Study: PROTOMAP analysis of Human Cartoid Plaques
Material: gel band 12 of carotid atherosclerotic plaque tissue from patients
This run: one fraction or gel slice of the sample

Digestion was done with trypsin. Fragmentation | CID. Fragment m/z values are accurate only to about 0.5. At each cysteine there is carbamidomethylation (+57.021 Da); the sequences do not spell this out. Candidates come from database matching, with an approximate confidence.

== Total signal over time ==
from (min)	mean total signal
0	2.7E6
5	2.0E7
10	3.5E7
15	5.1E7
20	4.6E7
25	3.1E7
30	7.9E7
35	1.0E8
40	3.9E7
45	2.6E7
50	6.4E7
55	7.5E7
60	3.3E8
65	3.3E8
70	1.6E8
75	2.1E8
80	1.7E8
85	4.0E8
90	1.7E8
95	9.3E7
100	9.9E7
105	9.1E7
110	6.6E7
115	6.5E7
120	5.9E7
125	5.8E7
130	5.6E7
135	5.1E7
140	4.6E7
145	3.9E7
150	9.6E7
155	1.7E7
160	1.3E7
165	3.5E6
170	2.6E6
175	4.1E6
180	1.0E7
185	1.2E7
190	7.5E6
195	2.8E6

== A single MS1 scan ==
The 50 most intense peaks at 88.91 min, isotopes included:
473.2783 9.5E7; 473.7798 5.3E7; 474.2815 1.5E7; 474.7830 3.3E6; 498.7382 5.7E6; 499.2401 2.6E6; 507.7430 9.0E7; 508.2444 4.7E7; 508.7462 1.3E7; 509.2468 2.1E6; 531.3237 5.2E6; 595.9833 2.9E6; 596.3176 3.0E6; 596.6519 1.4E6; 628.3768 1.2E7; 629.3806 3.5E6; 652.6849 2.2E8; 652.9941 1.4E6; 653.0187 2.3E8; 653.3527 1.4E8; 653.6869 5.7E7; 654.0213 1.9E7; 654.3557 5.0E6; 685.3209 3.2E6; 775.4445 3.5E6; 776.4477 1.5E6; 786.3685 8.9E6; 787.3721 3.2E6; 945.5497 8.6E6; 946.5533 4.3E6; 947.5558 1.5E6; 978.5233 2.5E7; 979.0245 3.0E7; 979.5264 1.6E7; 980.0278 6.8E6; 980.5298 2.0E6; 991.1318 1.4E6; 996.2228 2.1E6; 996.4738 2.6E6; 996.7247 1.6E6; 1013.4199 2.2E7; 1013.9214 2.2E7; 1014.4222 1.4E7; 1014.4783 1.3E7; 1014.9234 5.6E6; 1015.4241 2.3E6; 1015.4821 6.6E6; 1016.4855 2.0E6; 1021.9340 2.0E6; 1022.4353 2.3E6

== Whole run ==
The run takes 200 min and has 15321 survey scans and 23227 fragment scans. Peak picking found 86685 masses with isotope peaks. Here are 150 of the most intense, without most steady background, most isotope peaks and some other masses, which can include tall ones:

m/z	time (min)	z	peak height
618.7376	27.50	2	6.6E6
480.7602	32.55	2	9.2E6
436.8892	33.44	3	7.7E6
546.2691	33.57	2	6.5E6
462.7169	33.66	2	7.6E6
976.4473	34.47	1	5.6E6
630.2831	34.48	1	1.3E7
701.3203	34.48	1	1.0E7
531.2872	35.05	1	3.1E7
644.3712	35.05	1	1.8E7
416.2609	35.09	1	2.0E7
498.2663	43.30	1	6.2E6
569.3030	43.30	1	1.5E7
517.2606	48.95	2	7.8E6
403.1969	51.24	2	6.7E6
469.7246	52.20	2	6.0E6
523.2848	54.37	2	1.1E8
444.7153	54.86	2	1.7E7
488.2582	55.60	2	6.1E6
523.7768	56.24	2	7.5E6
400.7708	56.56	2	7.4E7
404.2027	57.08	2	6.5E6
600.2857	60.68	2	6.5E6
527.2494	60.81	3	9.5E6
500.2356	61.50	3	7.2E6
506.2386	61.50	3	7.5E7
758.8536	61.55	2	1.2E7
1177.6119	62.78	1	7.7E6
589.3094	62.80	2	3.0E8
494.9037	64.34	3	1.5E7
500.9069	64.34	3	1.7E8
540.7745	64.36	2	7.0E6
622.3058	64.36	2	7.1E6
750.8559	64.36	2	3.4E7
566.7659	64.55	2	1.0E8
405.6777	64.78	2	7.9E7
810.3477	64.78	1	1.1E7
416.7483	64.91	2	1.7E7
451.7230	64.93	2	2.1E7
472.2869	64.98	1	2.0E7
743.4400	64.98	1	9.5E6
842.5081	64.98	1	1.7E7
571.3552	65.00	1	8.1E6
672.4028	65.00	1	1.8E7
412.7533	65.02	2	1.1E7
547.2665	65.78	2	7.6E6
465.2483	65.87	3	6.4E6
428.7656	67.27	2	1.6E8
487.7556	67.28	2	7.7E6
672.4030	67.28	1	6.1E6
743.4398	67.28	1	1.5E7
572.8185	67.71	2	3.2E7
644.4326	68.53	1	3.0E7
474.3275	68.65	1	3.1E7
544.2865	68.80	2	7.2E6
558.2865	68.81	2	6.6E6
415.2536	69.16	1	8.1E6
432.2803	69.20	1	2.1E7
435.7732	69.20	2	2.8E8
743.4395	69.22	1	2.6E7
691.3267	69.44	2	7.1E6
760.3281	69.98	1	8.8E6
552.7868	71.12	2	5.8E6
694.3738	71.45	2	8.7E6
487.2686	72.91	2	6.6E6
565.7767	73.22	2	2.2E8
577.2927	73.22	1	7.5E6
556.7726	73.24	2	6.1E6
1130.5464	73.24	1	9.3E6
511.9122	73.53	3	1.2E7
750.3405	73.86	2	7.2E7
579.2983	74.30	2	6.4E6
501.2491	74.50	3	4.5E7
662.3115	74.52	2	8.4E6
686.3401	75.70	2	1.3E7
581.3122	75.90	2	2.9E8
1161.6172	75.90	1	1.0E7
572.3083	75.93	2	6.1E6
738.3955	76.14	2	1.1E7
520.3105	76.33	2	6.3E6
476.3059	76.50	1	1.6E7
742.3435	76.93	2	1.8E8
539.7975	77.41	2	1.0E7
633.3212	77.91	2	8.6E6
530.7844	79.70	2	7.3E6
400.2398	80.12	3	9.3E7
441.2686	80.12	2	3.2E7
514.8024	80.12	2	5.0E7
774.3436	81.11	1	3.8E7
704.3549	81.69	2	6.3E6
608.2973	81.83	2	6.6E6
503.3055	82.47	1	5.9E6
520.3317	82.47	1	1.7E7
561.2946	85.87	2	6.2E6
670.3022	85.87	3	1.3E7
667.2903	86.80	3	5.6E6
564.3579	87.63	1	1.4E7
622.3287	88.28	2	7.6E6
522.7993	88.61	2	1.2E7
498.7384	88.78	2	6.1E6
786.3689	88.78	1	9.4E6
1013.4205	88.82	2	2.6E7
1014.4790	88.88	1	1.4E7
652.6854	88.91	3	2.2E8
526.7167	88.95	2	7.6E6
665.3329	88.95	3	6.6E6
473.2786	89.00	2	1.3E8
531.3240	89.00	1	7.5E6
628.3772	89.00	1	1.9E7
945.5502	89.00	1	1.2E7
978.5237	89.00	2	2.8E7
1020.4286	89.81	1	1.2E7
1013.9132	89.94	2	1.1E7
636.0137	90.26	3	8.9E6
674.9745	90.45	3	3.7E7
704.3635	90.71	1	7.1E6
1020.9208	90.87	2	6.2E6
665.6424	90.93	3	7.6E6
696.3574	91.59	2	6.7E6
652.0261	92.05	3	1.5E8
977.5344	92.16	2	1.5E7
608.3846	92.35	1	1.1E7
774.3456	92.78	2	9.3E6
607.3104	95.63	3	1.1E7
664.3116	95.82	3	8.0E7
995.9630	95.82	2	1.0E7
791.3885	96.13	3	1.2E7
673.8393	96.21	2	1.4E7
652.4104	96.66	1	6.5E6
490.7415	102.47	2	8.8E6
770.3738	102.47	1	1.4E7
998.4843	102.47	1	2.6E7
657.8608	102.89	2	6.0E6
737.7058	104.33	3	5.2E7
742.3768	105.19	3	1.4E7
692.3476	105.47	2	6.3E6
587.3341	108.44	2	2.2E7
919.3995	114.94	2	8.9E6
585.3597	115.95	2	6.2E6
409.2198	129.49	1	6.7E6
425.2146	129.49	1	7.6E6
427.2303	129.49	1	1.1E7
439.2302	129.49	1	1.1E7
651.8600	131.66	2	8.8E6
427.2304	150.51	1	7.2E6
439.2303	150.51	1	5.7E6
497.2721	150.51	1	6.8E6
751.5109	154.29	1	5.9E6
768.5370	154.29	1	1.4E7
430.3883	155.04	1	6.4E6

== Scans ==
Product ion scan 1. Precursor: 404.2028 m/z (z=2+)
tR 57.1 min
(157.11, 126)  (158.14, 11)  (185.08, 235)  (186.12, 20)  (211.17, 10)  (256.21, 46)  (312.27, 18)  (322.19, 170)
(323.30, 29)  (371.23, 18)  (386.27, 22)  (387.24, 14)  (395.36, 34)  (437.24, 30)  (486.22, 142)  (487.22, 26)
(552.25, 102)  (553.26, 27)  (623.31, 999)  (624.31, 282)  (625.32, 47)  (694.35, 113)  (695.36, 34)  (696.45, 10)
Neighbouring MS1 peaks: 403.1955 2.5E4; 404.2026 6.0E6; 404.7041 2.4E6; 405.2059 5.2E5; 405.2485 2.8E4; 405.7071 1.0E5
Fragment ions: 623.31 y_5, 624.31 y_5 isotope, 185.08 b_2, 322.19 y_2, 486.22 b_5, 157.11 a_2 or y_1-18, 694.35 y_6, 552.25 y_4, 256.21 b_3, 395.36 precursor-18^2, 695.36 y_6 isotope, 437.24 y_3, 553.26 y_4 isotope, 487.22 b_5 isotope, 371.23 b_4
Plausible peptides:
1. LAADDFR (confidence 99%)
Source protein: Keratin, type I cytoskeletal 10 (KRT10, P13645) (or a close relative), a common contaminant

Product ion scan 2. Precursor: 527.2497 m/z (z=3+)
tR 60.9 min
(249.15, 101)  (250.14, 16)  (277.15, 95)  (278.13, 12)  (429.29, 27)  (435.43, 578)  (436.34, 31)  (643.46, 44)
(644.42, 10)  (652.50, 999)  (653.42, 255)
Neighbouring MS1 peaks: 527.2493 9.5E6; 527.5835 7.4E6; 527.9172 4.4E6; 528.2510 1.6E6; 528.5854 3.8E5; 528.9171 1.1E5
Fragment ions: 652.50 y_11^2, 435.43 y_11^3, 249.15 a_2, 277.15 b_2, 643.46 y_11-18^2
Plausible peptides:
1. LYPTSCHTACTLR (confidence 60%)
2. none of these (confidence 40%)
Source protein: Lactadherin (MFGE8, Q08431), if the peptide is right

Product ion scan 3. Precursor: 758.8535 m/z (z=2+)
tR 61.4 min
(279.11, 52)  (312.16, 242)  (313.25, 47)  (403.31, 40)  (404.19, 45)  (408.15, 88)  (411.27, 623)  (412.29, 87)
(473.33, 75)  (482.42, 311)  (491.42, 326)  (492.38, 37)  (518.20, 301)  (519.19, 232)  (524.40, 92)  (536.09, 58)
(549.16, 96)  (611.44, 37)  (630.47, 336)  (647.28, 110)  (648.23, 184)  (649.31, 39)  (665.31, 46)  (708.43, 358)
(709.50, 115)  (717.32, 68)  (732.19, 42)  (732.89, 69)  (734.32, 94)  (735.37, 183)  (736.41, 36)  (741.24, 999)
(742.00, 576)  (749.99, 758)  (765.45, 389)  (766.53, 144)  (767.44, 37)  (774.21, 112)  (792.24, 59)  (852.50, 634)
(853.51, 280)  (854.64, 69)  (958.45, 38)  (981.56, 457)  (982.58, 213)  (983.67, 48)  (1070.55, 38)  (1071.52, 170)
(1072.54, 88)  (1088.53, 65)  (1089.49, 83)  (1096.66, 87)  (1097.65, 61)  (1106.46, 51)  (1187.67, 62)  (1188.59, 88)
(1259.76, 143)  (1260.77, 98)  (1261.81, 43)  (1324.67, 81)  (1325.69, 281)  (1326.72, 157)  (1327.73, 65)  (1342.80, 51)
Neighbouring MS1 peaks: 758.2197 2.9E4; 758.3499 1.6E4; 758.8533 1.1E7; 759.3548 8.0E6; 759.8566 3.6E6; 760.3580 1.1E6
Fragment ions: 749.99 precursor-18^2, 852.50 y_8, 411.27 y_3, 981.56 y_9, 765.45 y_7, 708.43 y_6, 630.47 y_11^2, 491.42 y_9^2, 482.42 y_9-18^2, 518.20 b_4-18, 853.51 y_8 isotope, 312.16 y_2, 982.58 y_9 isotope, 648.23 b_5-17, 735.37 b_6-17, 766.53 y_7 isotope, 1259.76 y_11, 709.50 y_6 isotope, 647.28 b_5-18, 1260.77 y_11 isotope, 734.32 b_6-18, 524.40 y_4, 1188.59 b_11-17, 412.29 y_3 isotope, 1096.66 y_10, 1089.49 b_10-17, 1324.67 b_12-18, 1088.53 b_10-18, 1187.67 b_11-18, 1097.65 y_10 isotope, 792.24 b_7-17, 536.09 b_4, 1342.80 b_12, 1106.46 b_10, 665.31 b_5, 404.19 b_3-17, 403.31 b_3-18, 649.31 b_5-17 isotope, 611.44 y_5, 736.41 b_6-17 isotope
Plausible peptides:
1. QEYDESGPSIVHR (confidence 99%)
Source protein: Actin, cytoplasmic 1 (ACTB, P60709) (or a close relative)

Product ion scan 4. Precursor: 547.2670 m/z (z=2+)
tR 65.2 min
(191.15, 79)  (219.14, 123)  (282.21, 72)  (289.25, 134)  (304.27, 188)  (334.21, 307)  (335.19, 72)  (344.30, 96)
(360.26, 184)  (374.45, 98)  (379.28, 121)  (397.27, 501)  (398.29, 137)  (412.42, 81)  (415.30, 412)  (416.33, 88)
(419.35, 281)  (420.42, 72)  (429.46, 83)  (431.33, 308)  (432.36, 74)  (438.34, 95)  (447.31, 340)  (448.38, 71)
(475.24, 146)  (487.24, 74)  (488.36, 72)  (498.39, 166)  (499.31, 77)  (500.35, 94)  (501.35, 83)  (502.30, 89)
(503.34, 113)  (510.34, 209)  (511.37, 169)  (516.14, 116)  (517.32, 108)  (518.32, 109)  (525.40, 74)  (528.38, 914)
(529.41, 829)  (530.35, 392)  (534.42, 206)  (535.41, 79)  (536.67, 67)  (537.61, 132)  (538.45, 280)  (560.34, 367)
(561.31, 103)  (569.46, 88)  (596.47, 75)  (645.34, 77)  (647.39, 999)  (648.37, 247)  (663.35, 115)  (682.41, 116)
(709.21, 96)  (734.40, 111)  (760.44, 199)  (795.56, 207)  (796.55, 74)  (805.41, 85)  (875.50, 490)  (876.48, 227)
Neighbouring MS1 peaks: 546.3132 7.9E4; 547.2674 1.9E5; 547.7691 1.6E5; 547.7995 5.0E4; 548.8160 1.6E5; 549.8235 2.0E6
Fragment ions: 647.39 y_6, 875.50 y_8, 560.34 y_5, 447.31 b_4, 431.33 y_4, 334.21 b_3, 419.35 a_4, 538.45 precursor-18^2, 648.37 y_6 isotope, 876.48 y_8 isotope, 534.42 b_5, 760.44 y_7, 360.26 y_3, 289.25 y_2, 219.14 b_2, 663.35 b_6, 734.40 b_7, 561.31 y_5 isotope, 438.34 y_8^2, 805.41 b_8, 535.41 b_5 isotope, 191.15 a_2, 645.34 b_6-18, 432.36 y_4 isotope, 448.38 b_4 isotope
Plausible peptides:
1. FADLSEAANR (confidence 99%)
Source protein: Vimentin (VIM, P08670)

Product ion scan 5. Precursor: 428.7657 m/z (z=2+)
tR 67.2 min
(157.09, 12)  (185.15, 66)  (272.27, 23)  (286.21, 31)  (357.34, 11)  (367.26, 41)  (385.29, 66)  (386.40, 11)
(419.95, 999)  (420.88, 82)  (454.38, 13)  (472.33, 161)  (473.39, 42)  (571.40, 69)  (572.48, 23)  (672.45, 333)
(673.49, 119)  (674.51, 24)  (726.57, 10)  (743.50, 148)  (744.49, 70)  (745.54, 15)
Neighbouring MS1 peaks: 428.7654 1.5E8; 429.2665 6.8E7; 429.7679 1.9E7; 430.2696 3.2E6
Fragment ions: 419.95 precursor-18^2, 472.33 y_4 or b_5, 286.21 a_3
Plausible peptides:
1. VTIASLPR (confidence 75%)
2. none of these (confidence 25%)
Source protein: Inositol 1,4,5-triphosphate receptor associated 2 (IRAG2, Q12912), if the peptide is right

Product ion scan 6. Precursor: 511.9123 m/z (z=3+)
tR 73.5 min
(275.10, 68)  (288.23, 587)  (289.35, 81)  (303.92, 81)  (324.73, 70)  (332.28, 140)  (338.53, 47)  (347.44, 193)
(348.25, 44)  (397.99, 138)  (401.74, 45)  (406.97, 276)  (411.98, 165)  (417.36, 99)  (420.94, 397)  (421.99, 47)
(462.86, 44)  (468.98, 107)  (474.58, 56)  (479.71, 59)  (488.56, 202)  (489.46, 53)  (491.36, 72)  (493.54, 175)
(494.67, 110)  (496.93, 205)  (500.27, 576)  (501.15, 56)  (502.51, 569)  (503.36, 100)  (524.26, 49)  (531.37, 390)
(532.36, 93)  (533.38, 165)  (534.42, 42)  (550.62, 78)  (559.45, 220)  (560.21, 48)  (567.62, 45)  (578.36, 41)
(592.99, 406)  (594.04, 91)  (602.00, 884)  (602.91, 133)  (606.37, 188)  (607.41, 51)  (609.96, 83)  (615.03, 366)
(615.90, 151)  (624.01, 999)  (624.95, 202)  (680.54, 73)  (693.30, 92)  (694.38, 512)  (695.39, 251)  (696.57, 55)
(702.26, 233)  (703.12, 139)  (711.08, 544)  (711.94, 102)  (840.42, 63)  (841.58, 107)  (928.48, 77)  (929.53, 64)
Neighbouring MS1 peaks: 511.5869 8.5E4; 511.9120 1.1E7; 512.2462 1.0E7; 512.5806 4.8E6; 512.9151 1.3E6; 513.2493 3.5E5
Fragment ions: 694.38 y_5, 592.99 y_10^2, 420.94 b_7^2, 695.39 y_5 isotope, 606.37 b_5, 493.54 y_8^2, 533.38 b_9^2, 928.48 y_7, 680.54 b_11^2, 607.41 b_5 isotope, 524.26 b_9-18^2
Plausible peptides:
1. WYQAGAYQPFFR (confidence 90%)
Source protein: Neutral alpha-glucosidase C (GANC, Q8TET4)

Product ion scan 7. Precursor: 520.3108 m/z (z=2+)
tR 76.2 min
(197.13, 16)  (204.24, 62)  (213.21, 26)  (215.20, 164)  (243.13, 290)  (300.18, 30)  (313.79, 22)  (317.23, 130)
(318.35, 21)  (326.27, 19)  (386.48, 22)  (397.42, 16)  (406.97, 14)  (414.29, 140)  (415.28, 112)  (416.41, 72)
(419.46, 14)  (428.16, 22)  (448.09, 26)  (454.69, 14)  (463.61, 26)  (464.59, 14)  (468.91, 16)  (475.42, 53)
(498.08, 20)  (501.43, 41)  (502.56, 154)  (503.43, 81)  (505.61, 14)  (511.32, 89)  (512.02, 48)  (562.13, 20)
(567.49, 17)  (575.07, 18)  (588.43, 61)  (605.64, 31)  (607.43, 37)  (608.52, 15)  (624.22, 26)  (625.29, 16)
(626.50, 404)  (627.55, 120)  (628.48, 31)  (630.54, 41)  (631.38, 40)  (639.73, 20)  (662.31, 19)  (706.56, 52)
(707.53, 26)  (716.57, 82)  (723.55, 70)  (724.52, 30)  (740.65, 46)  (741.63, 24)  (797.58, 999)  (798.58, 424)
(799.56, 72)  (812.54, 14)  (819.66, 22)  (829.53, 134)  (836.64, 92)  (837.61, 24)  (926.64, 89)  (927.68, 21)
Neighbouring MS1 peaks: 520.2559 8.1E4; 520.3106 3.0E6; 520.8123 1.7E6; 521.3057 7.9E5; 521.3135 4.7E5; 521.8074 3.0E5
Fragment ions: 797.58 y_8, 798.58 y_8 isotope, 626.50 y_6, 243.13 b_2, 215.20 a_2, 414.29 b_4, 317.23 y_3, 627.55 y_6 isotope, 836.64 b_8, 926.64 y_9, 511.32 b_5, 416.41 y_4, 204.24 y_2, 706.56 b_7-17, 740.65 y_7, 607.43 b_6-17, 300.18 b_3, 707.53 b_7-17 isotope, 741.63 y_7 isotope, 837.61 b_8 isotope, 313.79 y_6^2, 927.68 y_9 isotope
Plausible peptides:
1. LEGNPIVLGK (confidence 99%)
Source protein: Mimecan (OGN, P20774)

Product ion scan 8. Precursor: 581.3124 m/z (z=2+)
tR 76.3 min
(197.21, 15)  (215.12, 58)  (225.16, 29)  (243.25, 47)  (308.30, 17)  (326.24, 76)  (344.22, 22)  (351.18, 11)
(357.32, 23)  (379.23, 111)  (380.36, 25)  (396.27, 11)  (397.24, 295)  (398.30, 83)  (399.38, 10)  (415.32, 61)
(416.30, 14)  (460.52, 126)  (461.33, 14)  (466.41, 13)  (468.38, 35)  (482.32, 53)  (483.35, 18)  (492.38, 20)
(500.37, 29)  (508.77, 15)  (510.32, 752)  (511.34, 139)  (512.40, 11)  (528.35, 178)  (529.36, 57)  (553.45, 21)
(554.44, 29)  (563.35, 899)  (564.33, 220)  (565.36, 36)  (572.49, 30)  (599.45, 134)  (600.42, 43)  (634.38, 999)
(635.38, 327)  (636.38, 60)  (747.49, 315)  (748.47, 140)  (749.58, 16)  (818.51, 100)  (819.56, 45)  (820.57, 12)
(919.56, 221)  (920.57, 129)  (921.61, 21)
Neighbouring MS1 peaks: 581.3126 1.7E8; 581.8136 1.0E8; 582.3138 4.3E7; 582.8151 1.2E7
Fragment ions: 634.38 y_6, 563.35 y_5, 510.32 b_5-18, 635.38 y_6 isotope, 747.49 y_7, 397.24 b_4-18, 919.56 y_9, 564.33 y_5 isotope, 528.35 b_5, 748.47 y_7 isotope, 511.34 b_5-18 isotope, 599.45 b_6, 920.57 y_9 isotope, 460.52 y_9^2, 379.23 y_3, 818.51 y_8, 398.30 b_4-18 isotope, 326.24 b_3-18, 415.32 b_4, 215.12 a_2, 529.36 b_5 isotope, 243.25 b_2, 819.56 y_8 isotope, 600.42 b_6 isotope, 572.49 precursor-18^2, 500.37 a_5, 225.16 b_2-18, 380.36 y_3 isotope, 344.22 b_3, 416.30 b_4 isotope
Plausible peptides:
1. EITALAPSTMK (confidence 99%)
Source protein: Actin, aortic smooth muscle (ACTA2, P62736) (or a close relative)

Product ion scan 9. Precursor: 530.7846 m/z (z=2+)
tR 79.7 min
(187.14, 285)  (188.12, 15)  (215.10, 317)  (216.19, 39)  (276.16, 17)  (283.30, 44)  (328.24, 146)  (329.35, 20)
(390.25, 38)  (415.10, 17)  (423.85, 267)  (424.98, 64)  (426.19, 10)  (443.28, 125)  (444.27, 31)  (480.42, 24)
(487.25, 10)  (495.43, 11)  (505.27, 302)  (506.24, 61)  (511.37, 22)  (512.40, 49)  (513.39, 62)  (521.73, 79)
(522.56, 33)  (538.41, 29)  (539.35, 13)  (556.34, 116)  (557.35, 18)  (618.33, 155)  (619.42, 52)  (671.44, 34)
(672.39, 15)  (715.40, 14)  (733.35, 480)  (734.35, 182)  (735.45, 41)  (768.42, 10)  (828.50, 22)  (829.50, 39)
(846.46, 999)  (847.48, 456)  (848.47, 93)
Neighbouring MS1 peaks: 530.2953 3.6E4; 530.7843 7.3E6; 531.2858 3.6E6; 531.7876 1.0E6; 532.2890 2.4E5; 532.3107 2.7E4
Fragment ions: 846.46 y_7, 733.35 y_6, 847.48 y_7 isotope, 215.10 b_2, 505.27 y_4, 187.14 a_2, 423.85 y_7^2, 734.35 y_6 isotope, 618.33 y_5, 328.24 b_3, 443.28 b_4, 556.34 b_5, 521.73 precursor-18^2, 506.24 y_4 isotope, 619.42 y_5 isotope, 829.50 y_7-17, 390.25 y_3, 671.44 b_6, 444.27 b_4 isotope, 538.41 b_5-18, 480.42 y_8^2, 828.50 y_7-18, 557.35 b_5 isotope, 276.16 y_2, 672.39 b_6 isotope, 715.40 y_6-18, 487.25 y_4-18, 768.42 b_7-17
Plausible peptides:
1. TLLDIDNTR (confidence 99%)
Source protein: Keratin, type I cytoskeletal 9 (KRT9, P35527) (or a close relative), a common contaminant

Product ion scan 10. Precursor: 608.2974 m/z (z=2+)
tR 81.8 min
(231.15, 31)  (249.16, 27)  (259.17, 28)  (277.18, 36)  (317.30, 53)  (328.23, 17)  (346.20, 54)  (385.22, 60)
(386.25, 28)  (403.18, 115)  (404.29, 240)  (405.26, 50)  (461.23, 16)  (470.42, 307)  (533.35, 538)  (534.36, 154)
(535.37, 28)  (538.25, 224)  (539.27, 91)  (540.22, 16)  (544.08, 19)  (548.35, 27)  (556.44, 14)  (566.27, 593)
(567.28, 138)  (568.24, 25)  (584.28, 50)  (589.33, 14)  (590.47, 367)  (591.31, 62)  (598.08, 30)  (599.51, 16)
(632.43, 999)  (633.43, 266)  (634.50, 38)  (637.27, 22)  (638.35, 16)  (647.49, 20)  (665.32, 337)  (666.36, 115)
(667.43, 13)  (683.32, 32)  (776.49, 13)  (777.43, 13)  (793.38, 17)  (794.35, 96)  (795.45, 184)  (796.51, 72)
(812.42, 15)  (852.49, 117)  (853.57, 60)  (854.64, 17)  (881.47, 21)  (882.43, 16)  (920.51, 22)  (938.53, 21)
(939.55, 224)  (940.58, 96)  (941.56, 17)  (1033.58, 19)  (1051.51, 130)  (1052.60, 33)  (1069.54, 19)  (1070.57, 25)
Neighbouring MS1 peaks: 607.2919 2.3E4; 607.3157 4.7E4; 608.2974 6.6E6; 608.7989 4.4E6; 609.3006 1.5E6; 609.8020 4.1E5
Fragment ions: 632.43 y_6, 566.27 b_5-18, 533.35 y_5, 665.32 b_6-18, 470.42 y_9^2, 633.43 y_6 isotope, 404.29 y_4, 939.55 y_9, 795.45 y_7, 534.36 y_5 isotope, 567.28 b_5-18 isotope, 1051.51 b_10-18, 852.49 y_8, 403.18 b_4-18, 666.36 b_6-18 isotope, 940.58 y_9 isotope, 794.35 b_7-18, 796.51 y_7 isotope, 853.57 y_8 isotope, 346.20 b_3-18, 317.30 y_3, 584.28 b_5, 405.26 y_4 isotope, 277.18 b_2, 1052.60 b_10-18 isotope, 683.32 b_6, 259.17 b_2-18, 249.16 a_2, 881.47 b_8-18, 938.53 b_9-18, 812.42 b_7
Plausible peptides:
1. EFSGYVESGLK (confidence 99%)
Source protein: Annexin A7 (ANXA7, P20073)

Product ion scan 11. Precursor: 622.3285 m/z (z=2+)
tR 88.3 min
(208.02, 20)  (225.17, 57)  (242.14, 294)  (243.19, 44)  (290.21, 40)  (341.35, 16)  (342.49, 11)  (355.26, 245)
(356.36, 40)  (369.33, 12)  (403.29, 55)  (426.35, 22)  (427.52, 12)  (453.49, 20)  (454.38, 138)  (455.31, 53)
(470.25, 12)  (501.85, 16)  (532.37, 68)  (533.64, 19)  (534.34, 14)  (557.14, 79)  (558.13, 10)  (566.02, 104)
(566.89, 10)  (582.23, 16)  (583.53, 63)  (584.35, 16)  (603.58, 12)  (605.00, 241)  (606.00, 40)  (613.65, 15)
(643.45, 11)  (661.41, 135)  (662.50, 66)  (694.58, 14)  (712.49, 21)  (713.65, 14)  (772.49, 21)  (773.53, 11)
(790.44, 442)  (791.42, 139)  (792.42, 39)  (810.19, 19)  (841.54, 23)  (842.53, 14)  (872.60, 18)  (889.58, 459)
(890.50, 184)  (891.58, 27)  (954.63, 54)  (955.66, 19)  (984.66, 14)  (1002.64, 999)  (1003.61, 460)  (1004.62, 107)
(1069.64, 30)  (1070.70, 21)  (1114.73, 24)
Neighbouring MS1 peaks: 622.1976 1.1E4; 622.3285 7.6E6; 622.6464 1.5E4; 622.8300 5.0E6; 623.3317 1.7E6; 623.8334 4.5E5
Fragment ions: 1002.64 y_8, 1003.61 y_8 isotope, 889.58 y_7, 790.44 y_6, 242.14 b_2, 355.26 b_3, 890.50 y_7 isotope, 791.42 y_6 isotope, 454.38 b_4, 661.41 y_5, 566.02 y_9^2, 532.37 y_4, 662.50 y_5 isotope, 583.53 b_5, 225.17 b_2-17, 403.29 y_3, 954.63 b_8, 455.31 b_4 isotope, 356.36 b_3 isotope, 290.21 y_2, 1069.64 b_9, 841.54 b_7, 426.35 a_4, 772.49 y_6-18, 712.49 b_6, 1070.70 b_9 isotope, 955.66 b_8 isotope, 584.35 b_5 isotope, 842.53 b_7 isotope, 773.53 y_6-18 isotope
Plausible peptides:
1. IQLVEEELDR (confidence 99%)
Source protein: Tropomyosin beta chain (TPM2, P07951) (or a close relative)

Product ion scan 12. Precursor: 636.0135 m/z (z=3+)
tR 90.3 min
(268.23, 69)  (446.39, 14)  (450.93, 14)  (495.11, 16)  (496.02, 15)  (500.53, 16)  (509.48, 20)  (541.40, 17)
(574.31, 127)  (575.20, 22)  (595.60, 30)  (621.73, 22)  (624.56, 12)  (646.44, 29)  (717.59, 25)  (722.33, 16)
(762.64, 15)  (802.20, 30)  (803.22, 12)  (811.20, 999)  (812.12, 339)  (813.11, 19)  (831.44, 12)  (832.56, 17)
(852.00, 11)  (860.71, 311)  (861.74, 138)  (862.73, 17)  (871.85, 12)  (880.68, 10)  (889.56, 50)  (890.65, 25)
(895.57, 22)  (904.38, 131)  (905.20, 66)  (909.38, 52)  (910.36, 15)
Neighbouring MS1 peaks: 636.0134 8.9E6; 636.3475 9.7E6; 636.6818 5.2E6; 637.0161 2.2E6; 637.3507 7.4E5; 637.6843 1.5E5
Fragment ions: 811.20 y_16^2, 860.71 y_17^2, 904.38 y_18^2, 574.31 y_17^3, 268.23 b_3-18, 889.56 y_9, 802.20 y_16-18^2, 646.44 y_6, 717.59 y_7, 890.65 y_9 isotope
Plausible peptides:
1. VSVPTHPEAVGDASLTVVK (confidence 99%)
Source protein: Versican core protein (VCAN, P13611)

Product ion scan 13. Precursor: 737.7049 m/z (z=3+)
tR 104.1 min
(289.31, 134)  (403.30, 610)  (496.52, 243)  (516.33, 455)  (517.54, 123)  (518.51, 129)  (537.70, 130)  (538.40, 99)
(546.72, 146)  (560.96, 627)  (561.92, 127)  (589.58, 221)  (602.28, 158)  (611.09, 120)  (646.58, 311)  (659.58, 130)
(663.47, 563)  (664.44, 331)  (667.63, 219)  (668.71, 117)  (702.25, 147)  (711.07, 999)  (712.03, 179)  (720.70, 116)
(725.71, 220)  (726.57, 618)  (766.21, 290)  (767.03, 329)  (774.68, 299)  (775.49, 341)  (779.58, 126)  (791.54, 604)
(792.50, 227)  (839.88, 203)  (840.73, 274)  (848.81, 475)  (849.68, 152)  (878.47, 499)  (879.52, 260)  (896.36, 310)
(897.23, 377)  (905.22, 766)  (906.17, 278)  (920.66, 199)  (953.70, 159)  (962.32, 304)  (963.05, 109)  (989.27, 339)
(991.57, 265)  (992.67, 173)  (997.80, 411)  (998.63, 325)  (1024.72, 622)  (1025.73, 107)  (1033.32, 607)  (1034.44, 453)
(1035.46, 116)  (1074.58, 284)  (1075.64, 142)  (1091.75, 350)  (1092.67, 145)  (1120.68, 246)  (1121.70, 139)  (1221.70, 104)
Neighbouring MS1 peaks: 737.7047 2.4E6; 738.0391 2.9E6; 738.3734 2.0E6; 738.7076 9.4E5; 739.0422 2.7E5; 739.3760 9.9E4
Fragment ions: 711.07 b_13^2, 905.22 b_16^2, 560.96 b_10^2, 403.30 y_4, 1033.32 b_19^2, 791.54 y_7, 663.47 y_6, 878.47 b_8, 848.81 b_15^2, 516.33 y_5, 997.80 b_18^2, 1091.75 y_10, 646.58 b_12^2, 962.32 b_17^2, 774.68 y_14^2, 1074.58 y_10-17, 991.57 b_9, 879.52 b_8 isotope, 1120.68 b_10, 496.52 b_9^2, 792.50 y_7 isotope, 589.58 b_11^2, 667.63 y_12^2, 920.66 y_8, 992.67 b_9 isotope, 546.72 y_10^2, 1092.67 y_10 isotope, 1075.64 y_10-17 isotope, 1121.70 b_10 isotope, 289.31 y_3, 779.58 b_7, 611.09 y_11^2
Plausible peptides:
1. LGEHNIDVLEGNEQFINAAK (confidence 99%)
Source protein: Trypsin (P00761, Sus scrofa), a common contaminant

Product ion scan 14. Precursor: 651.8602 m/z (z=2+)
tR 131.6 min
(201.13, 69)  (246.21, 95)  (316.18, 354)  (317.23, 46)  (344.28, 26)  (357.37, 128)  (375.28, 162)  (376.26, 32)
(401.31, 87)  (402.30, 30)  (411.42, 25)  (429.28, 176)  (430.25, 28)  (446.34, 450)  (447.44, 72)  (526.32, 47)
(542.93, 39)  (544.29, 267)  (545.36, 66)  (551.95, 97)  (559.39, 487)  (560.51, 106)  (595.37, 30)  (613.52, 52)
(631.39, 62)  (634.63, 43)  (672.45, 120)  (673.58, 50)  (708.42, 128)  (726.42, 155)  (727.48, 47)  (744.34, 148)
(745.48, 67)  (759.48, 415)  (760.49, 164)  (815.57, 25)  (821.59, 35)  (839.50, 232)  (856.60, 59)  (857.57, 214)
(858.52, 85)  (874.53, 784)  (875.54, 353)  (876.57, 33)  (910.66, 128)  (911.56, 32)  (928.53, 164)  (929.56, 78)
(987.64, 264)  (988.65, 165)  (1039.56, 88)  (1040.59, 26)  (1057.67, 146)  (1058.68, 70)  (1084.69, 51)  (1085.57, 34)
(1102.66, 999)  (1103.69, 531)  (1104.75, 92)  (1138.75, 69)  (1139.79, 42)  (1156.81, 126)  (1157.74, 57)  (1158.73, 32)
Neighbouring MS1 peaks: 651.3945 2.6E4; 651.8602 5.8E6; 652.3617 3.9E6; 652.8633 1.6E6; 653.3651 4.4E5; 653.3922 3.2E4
Fragment ions: 1102.66 y_10, 874.53 y_8, 1103.69 y_10 isotope, 559.39 y_5, 446.34 y_4, 759.48 y_7, 316.18 b_3, 875.54 y_8 isotope, 544.29 b_5, 987.64 y_9, 839.50 b_8-18, 857.57 b_8, 429.28 b_4, 988.65 y_9 isotope, 928.53 b_9, 760.49 y_7 isotope, 375.28 y_3, 726.42 b_7-18, 744.34 b_7, 1057.67 b_10, 672.45 y_6, 560.51 y_5 isotope, 551.95 y_10^2, 246.21 y_2, 1039.56 b_10-18, 401.31 a_4, 858.52 b_8 isotope, 929.56 b_9 isotope, 447.44 y_4 isotope, 1058.68 b_10 isotope, 1138.75 b_11-18, 201.13 b_2, 745.48 b_7 isotope, 545.36 b_5 isotope, 631.39 b_6, 856.60 y_8-18, 1084.69 y_10-18, 673.58 y_6 isotope, 727.48 b_7-18 isotope, 526.32 b_5-18, 1139.79 b_11-18 isotope, 376.26 y_3 isotope, 430.25 b_4 isotope
Plausible peptides:
1. SLDLDSIIAEVK (confidence 99%)
Source protein: Keratin, type II cytoskeletal 1 (KRT1, P04264) (or a close relative), a common contaminant

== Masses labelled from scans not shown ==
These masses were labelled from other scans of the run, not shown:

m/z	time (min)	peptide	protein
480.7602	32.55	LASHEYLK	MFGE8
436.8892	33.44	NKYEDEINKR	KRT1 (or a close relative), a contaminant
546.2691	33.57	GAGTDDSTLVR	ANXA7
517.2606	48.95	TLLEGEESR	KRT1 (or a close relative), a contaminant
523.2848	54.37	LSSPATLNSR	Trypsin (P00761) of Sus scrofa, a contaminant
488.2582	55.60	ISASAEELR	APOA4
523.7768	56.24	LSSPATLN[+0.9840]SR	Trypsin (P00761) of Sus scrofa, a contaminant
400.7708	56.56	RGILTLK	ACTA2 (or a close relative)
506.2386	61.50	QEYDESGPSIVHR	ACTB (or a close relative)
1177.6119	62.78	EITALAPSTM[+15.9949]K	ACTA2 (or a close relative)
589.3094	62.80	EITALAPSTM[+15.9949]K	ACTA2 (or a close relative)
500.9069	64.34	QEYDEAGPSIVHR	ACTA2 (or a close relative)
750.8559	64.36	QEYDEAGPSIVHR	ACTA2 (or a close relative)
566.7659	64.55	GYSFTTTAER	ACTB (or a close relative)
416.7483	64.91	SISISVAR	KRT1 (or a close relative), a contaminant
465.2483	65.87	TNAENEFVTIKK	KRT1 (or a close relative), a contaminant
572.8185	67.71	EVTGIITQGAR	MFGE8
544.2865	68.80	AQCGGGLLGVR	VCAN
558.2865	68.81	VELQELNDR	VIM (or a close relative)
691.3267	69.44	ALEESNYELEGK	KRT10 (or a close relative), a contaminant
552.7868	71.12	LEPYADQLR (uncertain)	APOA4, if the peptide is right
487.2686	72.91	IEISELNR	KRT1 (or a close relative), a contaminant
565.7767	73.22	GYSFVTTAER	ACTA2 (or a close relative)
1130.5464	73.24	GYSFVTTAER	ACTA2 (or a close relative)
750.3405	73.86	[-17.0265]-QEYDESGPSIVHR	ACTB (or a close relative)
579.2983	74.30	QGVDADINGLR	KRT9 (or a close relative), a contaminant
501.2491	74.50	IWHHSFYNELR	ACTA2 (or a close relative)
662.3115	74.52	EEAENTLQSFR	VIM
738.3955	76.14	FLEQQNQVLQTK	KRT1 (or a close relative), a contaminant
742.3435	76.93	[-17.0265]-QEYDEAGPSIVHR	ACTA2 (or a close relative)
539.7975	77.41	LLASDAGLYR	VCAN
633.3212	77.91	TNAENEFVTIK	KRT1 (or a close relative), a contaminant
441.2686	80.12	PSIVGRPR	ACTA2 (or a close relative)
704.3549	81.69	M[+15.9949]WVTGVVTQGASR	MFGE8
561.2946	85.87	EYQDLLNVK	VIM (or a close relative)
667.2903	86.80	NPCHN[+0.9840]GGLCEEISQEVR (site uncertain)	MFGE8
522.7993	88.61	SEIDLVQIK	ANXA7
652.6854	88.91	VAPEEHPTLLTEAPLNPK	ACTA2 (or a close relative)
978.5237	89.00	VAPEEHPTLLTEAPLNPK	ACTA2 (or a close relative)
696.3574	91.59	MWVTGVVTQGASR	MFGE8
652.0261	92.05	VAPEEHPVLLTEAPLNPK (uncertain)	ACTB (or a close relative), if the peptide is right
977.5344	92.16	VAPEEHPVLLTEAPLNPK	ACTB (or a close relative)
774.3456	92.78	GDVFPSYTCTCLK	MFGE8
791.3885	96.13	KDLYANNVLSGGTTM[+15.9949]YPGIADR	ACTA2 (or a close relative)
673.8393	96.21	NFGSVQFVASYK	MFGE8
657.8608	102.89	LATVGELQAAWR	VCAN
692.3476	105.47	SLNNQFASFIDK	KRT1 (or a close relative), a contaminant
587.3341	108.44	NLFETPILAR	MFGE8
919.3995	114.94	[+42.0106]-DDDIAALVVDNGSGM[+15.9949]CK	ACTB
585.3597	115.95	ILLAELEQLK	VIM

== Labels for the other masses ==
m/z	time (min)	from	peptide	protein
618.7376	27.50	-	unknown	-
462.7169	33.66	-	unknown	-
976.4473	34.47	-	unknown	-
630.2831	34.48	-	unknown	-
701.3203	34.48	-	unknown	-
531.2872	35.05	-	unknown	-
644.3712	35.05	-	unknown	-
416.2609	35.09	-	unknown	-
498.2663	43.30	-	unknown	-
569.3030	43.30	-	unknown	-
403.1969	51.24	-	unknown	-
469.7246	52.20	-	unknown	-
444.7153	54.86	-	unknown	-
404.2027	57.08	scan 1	LAADDFR	KRT10 (or a close relative), a contaminant
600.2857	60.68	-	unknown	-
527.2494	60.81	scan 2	LYPTSCHTACTLR (uncertain)	MFGE8, if the peptide is right
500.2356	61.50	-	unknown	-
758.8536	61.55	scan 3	QEYDESGPSIVHR	ACTB (or a close relative)
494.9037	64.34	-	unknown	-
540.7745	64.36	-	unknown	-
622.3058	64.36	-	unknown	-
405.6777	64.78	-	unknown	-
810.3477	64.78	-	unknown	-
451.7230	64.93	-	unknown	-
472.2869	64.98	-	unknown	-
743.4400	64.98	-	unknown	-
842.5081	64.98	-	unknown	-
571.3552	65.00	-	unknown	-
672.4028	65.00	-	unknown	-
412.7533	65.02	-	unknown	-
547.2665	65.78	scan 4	FADLSEAANR	VIM
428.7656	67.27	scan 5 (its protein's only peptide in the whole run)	VTIASLPR (uncertain)	IRAG2, if the peptide is right (rests on one peptide)
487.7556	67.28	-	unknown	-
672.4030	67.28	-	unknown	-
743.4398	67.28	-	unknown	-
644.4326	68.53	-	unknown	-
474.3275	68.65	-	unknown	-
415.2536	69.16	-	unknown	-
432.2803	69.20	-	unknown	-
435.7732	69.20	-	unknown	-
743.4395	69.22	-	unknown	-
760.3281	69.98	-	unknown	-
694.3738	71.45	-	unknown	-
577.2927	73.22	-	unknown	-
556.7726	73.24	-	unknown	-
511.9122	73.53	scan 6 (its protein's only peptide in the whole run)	WYQAGAYQPFFR	GANC (rests on one peptide)
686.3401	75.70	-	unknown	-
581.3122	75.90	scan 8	EITALAPSTMK	ACTA2 (or a close relative)
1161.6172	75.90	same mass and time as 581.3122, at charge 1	EITALAPSTMK	ACTA2 (or a close relative)
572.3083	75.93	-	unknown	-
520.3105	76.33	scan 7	LEGNPIVLGK	OGN
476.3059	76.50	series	likely an ethoxylated polymer, one of a series 44.026 Da apart in neutral mass	-
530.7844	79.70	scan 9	TLLDIDNTR	KRT9 (or a close relative), a contaminant
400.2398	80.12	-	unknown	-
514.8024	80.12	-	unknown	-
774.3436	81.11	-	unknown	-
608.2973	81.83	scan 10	EFSGYVESGLK	ANXA7
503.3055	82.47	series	likely an ethoxylated polymer, one of a series 44.026 Da apart in neutral mass	-
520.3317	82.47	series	likely an ethoxylated polymer, one of a series 44.026 Da apart in neutral mass	-
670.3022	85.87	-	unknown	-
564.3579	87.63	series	likely an ethoxylated polymer, one of a series 44.026 Da apart in neutral mass	-
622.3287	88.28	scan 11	IQLVEEELDR	TPM2 (or a close relative)
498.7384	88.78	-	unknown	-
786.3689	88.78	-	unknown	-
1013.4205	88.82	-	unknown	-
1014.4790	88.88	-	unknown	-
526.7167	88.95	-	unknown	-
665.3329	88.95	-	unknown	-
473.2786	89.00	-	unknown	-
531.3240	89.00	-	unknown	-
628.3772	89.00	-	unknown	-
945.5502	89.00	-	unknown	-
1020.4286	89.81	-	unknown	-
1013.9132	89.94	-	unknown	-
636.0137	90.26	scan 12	VSVPTHPEAVGDASLTVVK	VCAN
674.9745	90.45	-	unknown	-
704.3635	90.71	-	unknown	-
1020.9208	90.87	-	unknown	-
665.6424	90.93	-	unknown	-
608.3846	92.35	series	likely an ethoxylated polymer, one of a series 44.026 Da apart in neutral mass	-
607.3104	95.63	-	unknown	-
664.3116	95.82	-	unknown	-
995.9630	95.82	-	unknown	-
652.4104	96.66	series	likely an ethoxylated polymer, one of a series 44.026 Da apart in neutral mass	-
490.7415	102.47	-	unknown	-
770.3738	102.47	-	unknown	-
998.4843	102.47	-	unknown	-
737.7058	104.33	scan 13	LGEHNIDVLEGNEQFINAAK	Trypsin (P00761) of Sus scrofa, a contaminant
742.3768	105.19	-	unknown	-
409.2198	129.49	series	likely an ethoxylated polymer, one of a series 44.026 Da apart in neutral mass	-
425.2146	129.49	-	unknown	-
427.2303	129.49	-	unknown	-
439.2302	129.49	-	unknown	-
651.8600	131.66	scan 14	SLDLDSIIAEVK	KRT1 (or a close relative), a contaminant
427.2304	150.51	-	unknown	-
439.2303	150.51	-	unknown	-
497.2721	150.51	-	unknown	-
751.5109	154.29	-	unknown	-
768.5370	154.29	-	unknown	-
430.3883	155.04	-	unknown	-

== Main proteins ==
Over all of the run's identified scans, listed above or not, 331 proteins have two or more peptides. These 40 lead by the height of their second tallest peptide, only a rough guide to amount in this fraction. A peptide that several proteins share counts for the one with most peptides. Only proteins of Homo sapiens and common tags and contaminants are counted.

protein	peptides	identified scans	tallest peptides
Actin, aortic smooth muscle (ACTA2, P62736) (or a close relative)	73	636	3.0E8 2.2E8 2.2E8
Trypsin (P00761, Sus scrofa), a common contaminant	19	82	2.5E8 1.1E8 5.2E7
Actin, cytoplasmic 1 (ACTB, P60709)	22	112	1.5E8 1.0E8 7.5E7
Lactadherin (MFGE8, Q08431)	24	118	3.2E7 2.2E7 1.4E7
Keratin, type II cytoskeletal 1 (KRT1, P04264), a common contaminant	54	222	1.7E7 1.6E7 1.1E7
Versican core protein (VCAN, P13611)	13	41	1.0E7 8.9E6 7.2E6
Vimentin (VIM, P08670)	38	154	8.4E6 7.6E6 6.6E6
Annexin A7 (ANXA7, P20073)	22	100	1.2E7 6.6E6 6.5E6
Keratin, type I cytoskeletal 10 (KRT10, P13645), a common contaminant	30	96	7.1E6 6.5E6 5.4E6
Keratin, type I cytoskeletal 9 (KRT9, P35527), a common contaminant	33	90	7.3E6 6.4E6 4.8E6
Apolipoprotein A-IV (APOA4, P06727)	31	96	6.5E6 6.1E6 5.8E6
Mimecan (OGN, P20774)	9	23	6.3E6 5.4E6 3.7E6
Tropomyosin beta chain (TPM2, P07951)	32	100	7.6E6 4.7E6 3.0E6
Vitronectin (VTN, P04004)	13	33	4.7E6 4.1E6 2.8E6
Keratin, type I cytoskeletal 18 (KRT18, P05783)	21	61	4.6E6 3.4E6 2.3E6
Biglycan (BGN, P21810)	9	31	3.8E6 2.6E6 1.9E6
Keratin, type II cytoskeletal 2 epidermal (KRT2, P35908), a common contaminant	29	74	3.1E6 2.5E6 2.3E6
Myosin light polypeptide 6 (MYL6, P60660)	8	22	3.9E6 2.4E6 1.3E6
Albumin (ALB, P02768)	32	93	3.0E6 2.1E6 1.7E6
LIM and cysteine-rich domains protein 1 (LMCD1, Q9NZU5)	23	84	2.6E6 2.1E6 2.0E6
Obg-like ATPase 1 (OLA1, Q9NTK5)	16	51	3.8E6 2.0E6 2.0E6
C-type lectin domain family 11 member A (CLEC11A, Q9Y240)	9	16	2.9E6 2.0E6 1.9E6
Immunoglobulin gamma-1 heavy chain (P0DOX5) (or a close relative)	7	21	2.1E6 1.9E6 9.1E5
Serine protease HTRA1 (HTRA1, Q92743)	12	33	1.9E6 1.7E6 1.4E6
Hyaluronan and proteoglycan link protein 1 (HAPLN1, P10915)	12	30	1.9E6 1.7E6 1.3E6
Caveolae-associated protein 1 (CAVIN1, Q6NZI2)	13	44	1.6E6 1.6E6 1.4E6
Keratin, type I cytoskeletal 14 (KRT14, P02533), a common contaminant	20	39	1.7E6 1.6E6 9.7E5
Serpin H1 (SERPINH1, P50454)	14	39	2.1E6 1.6E6 9.5E5
Ribonuclease inhibitor (RNH1, P13489)	13	17	1.7E6 1.6E6 1.3E6
Isoform 2 of Tropomyosin beta chain (TPM2, P07951-2) (or a close relative)	2	10	4.3E6 1.6E6
Fumarate hydratase, mitochondrial (FH, P07954)	8	14	1.5E6 1.4E6 8.7E5
Tripeptidyl-peptidase 1 (TPP1, O14773)	3	7	1.7E6 1.4E6 5.0E4
Decorin (DCN, P07585)	7	26	2.2E6 1.2E6 7.3E5
Lumican (LUM, P51884)	8	12	1.3E6 1.2E6 1.1E6
Serum paraoxonase/arylesterase 1 (PON1, P27169)	5	9	2.2E6 1.2E6 6.7E5
Isocitrate dehydrogenase [NADP] cytoplasmic (IDH1, O75874)	14	42	1.1E6 1.1E6 9.3E5
Elongation factor Tu, mitochondrial (TUFM, P49411)	17	33	2.4E6 1.1E6 9.8E5
Serum amyloid P-component (APCS, P02743)	5	9	1.4E6 1.1E6 8.2E5
Prolargin (PRELP, P51888)	11	40	2.7E6 1.0E6 1.0E6
Trifunctional enzyme subunit beta, mitochondrial (HADHB, P55084)	17	33	2.0E6 1.0E6 1.0E6